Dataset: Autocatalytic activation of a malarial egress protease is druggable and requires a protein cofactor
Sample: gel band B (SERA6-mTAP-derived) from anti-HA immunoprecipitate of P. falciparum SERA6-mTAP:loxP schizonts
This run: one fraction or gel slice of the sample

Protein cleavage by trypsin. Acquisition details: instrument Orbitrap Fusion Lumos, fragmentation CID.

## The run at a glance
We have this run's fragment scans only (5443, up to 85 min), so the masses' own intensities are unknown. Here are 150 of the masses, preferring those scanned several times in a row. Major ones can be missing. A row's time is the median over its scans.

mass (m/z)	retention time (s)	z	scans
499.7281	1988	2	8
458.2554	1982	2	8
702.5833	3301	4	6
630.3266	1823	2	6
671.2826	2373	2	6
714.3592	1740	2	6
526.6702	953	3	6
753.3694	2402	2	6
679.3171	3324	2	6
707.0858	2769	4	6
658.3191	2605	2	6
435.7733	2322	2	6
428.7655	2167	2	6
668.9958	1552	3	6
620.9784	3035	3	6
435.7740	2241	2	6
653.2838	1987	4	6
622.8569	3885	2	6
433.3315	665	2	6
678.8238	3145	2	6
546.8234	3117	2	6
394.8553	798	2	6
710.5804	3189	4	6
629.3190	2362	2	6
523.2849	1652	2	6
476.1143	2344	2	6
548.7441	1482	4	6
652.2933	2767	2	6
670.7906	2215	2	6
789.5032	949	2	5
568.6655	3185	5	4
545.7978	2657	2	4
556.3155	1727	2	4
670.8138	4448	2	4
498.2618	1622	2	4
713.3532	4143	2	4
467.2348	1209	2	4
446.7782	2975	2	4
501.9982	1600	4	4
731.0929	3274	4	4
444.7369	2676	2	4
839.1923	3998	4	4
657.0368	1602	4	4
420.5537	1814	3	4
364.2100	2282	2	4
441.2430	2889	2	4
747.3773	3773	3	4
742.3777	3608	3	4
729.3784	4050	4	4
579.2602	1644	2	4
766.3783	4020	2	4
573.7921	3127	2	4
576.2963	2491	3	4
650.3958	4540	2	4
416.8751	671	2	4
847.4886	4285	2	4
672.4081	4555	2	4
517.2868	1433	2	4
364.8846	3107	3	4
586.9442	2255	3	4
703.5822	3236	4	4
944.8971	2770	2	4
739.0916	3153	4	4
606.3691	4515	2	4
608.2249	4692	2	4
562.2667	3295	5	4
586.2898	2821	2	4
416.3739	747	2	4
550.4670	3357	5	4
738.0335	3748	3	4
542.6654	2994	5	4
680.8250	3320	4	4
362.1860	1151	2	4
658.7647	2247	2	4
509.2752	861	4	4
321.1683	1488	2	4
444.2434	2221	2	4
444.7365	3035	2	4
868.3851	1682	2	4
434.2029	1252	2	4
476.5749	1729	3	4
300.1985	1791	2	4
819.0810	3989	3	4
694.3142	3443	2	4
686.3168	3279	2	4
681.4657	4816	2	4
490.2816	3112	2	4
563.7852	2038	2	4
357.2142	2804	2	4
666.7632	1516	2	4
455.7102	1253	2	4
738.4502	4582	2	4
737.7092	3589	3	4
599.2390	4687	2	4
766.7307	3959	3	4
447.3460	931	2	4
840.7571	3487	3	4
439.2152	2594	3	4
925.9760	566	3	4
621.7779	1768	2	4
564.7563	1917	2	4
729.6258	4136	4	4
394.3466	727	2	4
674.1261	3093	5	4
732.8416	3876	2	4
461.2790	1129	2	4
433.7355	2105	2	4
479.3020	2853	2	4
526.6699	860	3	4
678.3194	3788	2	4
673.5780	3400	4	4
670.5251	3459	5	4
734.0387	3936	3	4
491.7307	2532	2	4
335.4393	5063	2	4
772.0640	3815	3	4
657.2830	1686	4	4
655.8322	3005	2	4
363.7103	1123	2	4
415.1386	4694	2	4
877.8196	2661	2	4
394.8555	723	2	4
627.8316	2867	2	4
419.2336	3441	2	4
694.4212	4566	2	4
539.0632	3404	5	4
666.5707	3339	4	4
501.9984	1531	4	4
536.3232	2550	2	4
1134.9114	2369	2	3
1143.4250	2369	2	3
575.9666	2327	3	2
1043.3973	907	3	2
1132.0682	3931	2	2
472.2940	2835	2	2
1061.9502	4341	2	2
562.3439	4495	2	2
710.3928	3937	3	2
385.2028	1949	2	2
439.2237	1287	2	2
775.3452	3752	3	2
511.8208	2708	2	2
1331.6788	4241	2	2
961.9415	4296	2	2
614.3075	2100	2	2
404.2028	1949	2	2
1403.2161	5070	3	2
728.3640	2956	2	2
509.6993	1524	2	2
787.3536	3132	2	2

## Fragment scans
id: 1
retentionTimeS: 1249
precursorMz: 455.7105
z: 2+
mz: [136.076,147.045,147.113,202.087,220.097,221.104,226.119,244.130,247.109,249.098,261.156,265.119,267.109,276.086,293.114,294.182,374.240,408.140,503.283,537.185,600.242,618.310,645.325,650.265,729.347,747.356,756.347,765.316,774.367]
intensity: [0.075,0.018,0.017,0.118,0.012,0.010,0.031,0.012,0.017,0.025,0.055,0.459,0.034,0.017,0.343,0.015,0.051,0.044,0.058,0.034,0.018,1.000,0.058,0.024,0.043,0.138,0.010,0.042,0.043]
Marked peaks:
y1 +K	147.113
y2 +N	261.156
y3 +I	374.240
y4 +E	503.283
y5 +D	618.310
y6 +E	747.356
b2 +YE	293.114
b3 +D	408.140
b4 +E	537.185
b5 +I	650.265
y2-NH3	244.130
y6-H2O	729.347
a2	265.119
imm. Y	136.076
Sequence: YEDEINK (prob. 0.99)
Protein: Keratin, type II cytoskeletal 1 (KRT1, P04264, Homo sapiens) (or a close relative), a common contaminant

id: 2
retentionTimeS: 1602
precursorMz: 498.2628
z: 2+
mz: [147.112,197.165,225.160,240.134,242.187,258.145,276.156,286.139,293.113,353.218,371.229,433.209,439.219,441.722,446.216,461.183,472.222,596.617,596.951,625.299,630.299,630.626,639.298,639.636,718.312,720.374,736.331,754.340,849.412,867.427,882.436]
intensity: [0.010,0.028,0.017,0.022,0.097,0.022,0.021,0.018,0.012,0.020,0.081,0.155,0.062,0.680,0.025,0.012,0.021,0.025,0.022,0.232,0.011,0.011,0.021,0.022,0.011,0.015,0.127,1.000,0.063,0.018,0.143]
Marked peaks:
y1 +K	147.112
y2 +E	276.156
y3 +Y	439.219
y4 +W	625.299
y5 +E	754.340
y6 +K	882.436
y6++	441.722
b2 +IK	242.187
b3 +E	371.229
b5 +WY	720.374
b6 +E	849.412
y2-H2O	258.145
y5-H2O	736.331
y6-NH3++	433.209
b2-NH3	225.160
b3-H2O	353.218
int YE	293.113
Sequence: IKEWYEK (prob. 0.99)
Protein: Keratin, type I cytoskeletal 10 (KRT10, P13645, Homo sapiens) (or a close relative), a common contaminant

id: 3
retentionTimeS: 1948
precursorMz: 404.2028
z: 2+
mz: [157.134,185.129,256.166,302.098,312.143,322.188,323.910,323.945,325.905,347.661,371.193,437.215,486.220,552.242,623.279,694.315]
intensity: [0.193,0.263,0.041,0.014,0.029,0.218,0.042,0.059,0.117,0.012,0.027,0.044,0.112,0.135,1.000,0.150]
Marked peaks:
y2 +FR	322.188
y3 +D	437.215
y4 +D	552.242
y5 +A	623.279
y5++	312.143
y6 +A	694.315
y6++	347.661
b2 +LA	185.129
b3 +A	256.166
b4 +D	371.193
b5 +D	486.220
a2	157.134
int ADD	302.098
Sequence: LAADDFR (prob. 0.98)
Protein: Keratin, type I cytoskeletal 14 (KRT14, P02533, Homo sapiens) (or a close relative), a common contaminant

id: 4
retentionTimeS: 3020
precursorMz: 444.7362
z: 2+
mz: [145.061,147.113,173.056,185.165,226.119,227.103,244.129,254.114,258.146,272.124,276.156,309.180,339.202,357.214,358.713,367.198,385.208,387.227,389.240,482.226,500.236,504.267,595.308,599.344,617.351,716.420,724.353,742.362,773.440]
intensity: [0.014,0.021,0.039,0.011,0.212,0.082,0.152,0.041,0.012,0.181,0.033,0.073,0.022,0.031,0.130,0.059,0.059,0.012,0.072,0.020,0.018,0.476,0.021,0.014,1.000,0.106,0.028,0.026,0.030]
Marked peaks:
y1 +K	147.113
y2 +E	276.156
y3 +L	389.240
y4 +D	504.267
y5 +I	617.351
y5++	309.180
y6 +V	716.420
y6++	358.713
y7 +G	773.440
y7++	387.227
b2 +N(+0.98)G	173.056
b3 +V	272.124
b4 +I	385.208
b5 +D	500.236
b7 +LE	742.362
y2-H2O	258.146
y5-H2O	599.344
b3-H2O	254.114
b4-H2O	367.198
b5-H2O	482.226
b6-H2O	595.308
b7-H2O	724.353
a2	145.061
a3	244.129
a4	357.214
Sequence: N(+0.98)GVIDLEK (prob. 0.99)
Protein: Serine-repeat antigen protein 6 (SERA6, Q9TY96)

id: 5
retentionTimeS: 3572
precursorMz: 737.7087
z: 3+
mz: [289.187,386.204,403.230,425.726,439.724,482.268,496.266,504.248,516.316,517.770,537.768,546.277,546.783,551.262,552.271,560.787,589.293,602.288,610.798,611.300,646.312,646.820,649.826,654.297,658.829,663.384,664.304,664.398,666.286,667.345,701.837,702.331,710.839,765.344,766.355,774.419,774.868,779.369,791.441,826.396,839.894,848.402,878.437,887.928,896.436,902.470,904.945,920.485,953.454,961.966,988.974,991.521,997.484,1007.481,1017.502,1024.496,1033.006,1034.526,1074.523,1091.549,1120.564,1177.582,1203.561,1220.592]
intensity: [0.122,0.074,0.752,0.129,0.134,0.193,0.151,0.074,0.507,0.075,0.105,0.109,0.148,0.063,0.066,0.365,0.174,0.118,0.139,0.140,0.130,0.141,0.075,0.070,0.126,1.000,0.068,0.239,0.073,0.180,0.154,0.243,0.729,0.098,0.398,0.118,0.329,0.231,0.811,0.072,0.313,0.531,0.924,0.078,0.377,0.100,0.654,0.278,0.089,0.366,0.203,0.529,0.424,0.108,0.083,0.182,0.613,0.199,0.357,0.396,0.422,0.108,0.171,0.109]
Marked peaks:
y3 +AAK	289.187
y4 +N	403.230
y5 +I	516.316
y6 +F	663.384
y7 +Q	791.441
y8 +E	920.485
y9 +N	1034.526
y9++	517.770
y10 +G	1091.549
y10++	546.277
y11 +E	1220.592
y11++	610.798
y12++ +L	667.345
b5	551.262
b7 +ID	779.369
b8 +V	878.437
b8++	439.724
b9 +L	991.521
b9++	496.266
b10 +E	1120.564
b10++	560.787
b11 +G	1177.582
b11++	589.293
b12++ +N	646.312
b13++ +E	710.839
b14++ +Q	774.868
b15++ +F	848.402
b16++ +I	904.945
b17++ +N	961.966
b18++ +A	997.484
b19++ +A	1033.006
y4-NH3	386.204
y7-NH3	774.419
y8-H2O	902.470
y9-NH3	1017.502
y10-NH3	1074.523
y10-NH3++	537.768
y11-NH3	1203.561
y11-NH3++	602.288
y12-NH3++	658.829
b10-NH3++	552.271
b13-H2O++	701.837
b13-NH3++	702.331
b14-NH3++	766.355
b15-NH3++	839.894
b16-NH3++	896.436
b17-NH3++	953.454
b18-NH3++	988.974
b19-NH3++	1024.496
y10++ M+1	546.783
y11++ M+1	611.300
b12++ M+1	646.820
Sequence: LGEHNIDVLEGNEQFINAAK (prob. 0.99)
Protein: Trypsin (P00761, Sus scrofa), a common contaminant

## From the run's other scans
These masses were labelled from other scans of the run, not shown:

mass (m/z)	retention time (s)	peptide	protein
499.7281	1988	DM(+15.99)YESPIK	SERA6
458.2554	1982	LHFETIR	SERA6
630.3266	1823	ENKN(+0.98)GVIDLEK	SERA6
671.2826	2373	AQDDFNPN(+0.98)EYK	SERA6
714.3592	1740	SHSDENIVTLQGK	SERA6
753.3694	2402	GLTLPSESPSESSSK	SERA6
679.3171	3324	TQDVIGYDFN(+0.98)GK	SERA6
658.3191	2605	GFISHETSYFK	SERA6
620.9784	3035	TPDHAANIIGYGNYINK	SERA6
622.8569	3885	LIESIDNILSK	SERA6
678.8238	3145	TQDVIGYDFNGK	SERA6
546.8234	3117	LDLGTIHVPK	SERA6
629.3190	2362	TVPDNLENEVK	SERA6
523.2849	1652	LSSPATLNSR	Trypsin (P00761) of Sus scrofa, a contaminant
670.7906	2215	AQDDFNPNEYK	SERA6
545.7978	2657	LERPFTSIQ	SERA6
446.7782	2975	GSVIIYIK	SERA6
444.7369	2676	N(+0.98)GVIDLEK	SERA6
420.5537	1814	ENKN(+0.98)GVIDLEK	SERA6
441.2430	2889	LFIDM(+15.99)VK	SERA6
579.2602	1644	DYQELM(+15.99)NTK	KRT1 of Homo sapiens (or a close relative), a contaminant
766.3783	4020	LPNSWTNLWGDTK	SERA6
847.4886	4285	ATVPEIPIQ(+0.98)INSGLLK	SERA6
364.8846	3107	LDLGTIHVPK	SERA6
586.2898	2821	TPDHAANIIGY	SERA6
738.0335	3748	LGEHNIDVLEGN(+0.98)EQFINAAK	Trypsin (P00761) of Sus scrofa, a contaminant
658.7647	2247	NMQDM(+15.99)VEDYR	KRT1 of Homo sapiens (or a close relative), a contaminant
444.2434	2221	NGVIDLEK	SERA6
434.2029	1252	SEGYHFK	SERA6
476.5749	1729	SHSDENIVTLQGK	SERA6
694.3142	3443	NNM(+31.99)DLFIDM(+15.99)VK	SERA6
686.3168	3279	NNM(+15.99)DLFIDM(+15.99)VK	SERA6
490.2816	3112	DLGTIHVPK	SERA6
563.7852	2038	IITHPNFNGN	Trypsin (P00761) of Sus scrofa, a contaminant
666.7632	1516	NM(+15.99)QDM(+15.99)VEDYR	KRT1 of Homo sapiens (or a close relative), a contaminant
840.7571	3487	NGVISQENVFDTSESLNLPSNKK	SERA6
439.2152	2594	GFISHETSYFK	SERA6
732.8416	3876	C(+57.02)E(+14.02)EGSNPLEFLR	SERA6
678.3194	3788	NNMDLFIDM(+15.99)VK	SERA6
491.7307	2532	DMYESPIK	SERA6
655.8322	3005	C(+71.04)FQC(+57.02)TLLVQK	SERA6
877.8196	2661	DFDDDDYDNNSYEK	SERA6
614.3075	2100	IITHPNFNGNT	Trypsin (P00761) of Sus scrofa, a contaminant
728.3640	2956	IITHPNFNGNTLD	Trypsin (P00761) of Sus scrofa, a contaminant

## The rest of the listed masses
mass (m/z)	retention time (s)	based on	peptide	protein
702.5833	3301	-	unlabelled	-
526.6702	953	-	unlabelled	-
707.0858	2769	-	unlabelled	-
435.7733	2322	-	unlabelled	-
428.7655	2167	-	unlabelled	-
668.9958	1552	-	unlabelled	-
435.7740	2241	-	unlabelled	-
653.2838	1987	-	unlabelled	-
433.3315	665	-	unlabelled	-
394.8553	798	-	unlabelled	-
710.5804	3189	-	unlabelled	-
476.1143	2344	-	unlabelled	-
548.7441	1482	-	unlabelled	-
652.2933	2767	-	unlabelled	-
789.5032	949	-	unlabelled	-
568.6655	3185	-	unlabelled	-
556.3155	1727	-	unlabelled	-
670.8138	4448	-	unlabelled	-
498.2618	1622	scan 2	IKEWYEK	KRT10 of Homo sapiens (or a close relative), a contaminant
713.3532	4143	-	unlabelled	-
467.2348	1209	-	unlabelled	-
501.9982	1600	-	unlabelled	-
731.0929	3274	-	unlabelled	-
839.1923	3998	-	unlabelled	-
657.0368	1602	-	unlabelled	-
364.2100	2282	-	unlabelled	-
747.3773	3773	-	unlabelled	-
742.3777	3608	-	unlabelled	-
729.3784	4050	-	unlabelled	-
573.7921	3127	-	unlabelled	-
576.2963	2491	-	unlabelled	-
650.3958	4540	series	likely an ethoxylated polymer, one of a series 44.026 Da apart in neutral mass	-
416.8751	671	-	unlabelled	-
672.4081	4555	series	likely an ethoxylated polymer, one of a series 44.026 Da apart in neutral mass	-
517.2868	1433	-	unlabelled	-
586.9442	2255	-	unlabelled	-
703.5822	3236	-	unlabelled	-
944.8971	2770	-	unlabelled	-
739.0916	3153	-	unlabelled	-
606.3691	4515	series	likely an ethoxylated polymer, one of a series 44.026 Da apart in neutral mass	-
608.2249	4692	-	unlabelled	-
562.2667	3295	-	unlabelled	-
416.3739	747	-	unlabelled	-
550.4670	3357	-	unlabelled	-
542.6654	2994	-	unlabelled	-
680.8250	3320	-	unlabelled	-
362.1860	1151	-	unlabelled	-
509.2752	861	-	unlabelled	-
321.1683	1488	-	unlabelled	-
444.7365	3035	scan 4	N(+0.98)GVIDLEK	SERA6
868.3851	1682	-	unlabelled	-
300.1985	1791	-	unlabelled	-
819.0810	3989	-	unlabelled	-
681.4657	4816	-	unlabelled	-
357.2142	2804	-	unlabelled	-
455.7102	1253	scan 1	YEDEINK	KRT1 of Homo sapiens (or a close relative), a contaminant
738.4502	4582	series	likely an ethoxylated polymer, one of a series 44.026 Da apart in neutral mass	-
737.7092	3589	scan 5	LGEHNIDVLEGNEQFINAAK	Trypsin (P00761) of Sus scrofa, a contaminant
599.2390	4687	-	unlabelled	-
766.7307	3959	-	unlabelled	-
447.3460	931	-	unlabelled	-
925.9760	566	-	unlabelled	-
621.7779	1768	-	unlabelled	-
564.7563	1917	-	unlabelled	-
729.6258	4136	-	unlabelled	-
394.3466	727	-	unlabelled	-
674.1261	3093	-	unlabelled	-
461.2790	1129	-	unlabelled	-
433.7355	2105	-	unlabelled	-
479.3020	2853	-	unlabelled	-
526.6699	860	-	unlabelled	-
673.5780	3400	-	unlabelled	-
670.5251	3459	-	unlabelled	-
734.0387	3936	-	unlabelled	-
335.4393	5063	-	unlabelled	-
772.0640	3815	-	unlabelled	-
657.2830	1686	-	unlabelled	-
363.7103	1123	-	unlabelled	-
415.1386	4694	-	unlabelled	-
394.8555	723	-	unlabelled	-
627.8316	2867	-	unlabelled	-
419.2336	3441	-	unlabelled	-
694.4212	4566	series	likely an ethoxylated polymer, one of a series 44.026 Da apart in neutral mass	-
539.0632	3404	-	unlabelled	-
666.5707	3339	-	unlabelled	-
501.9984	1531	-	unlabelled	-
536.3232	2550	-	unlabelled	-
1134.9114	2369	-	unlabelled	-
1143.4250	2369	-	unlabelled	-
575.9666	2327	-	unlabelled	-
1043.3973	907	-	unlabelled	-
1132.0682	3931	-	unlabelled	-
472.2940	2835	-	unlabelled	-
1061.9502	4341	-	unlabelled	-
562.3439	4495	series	likely an ethoxylated polymer, one of a series 44.026 Da apart in neutral mass	-
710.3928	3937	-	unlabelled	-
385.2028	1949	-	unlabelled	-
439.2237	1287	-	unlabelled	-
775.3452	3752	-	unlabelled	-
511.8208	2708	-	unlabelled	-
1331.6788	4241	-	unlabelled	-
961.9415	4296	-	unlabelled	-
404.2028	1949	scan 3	LAADDFR	KRT14 of Homo sapiens (or a close relative), a contaminant
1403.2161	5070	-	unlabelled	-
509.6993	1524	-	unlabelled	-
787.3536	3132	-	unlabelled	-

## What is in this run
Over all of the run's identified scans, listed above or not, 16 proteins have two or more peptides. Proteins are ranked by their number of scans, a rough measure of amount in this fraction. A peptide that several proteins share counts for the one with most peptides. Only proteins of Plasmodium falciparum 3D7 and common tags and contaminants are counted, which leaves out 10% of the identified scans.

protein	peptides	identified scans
Serine-repeat antigen protein 6 (SERA6, Q9TY96)	218	661
Trypsin (P00761, Sus scrofa), a common contaminant	43	171
High molecular weight rhoptry protein 2 (RhopH2, C0H571)	54	119
Keratin, type II cytoskeletal 1 (KRT1, P04264, Homo sapiens), a common contaminant	39	91
Keratin, type I cytoskeletal 9 (KRT9, P35527, Homo sapiens), a common contaminant	31	66
Keratin, type I cytoskeletal 10 (KRT10, P13645, Homo sapiens), a common contaminant	15	29
Ribosome biogenesis protein TSR1, putative (PF3D7_1451900, Q8IKV7)	13	27
Ring-infected erythrocyte surface antigen (PF3D7_1149200, Q8IHN1)	13	24
Keratin, type II cytoskeletal 2 epidermal (KRT2, P35908, Homo sapiens), a common contaminant	12	24
Keratin, type II cytoskeletal 6A (KRT6A, P02538, Homo sapiens), a common contaminant	11	20
Keratin, type I cytoskeletal 14 (KRT14, P02533, Homo sapiens), a common contaminant	8	17
Keratin, type II cytoskeletal 5 (KRT5, P13647, Homo sapiens), a common contaminant	6	12
Albumin (ALB, P02769, Bos taurus), a common contaminant	2	4
Antigen 332, DBL-like protein (PF3D7_1149000, Q8IHN4)	2	4
Polyubiquitin (PF3D7_1211800, Q7KQK2)	2	4
Hornerin (HRNR, Q86YZ3, Homo sapiens), a common contaminant	2	3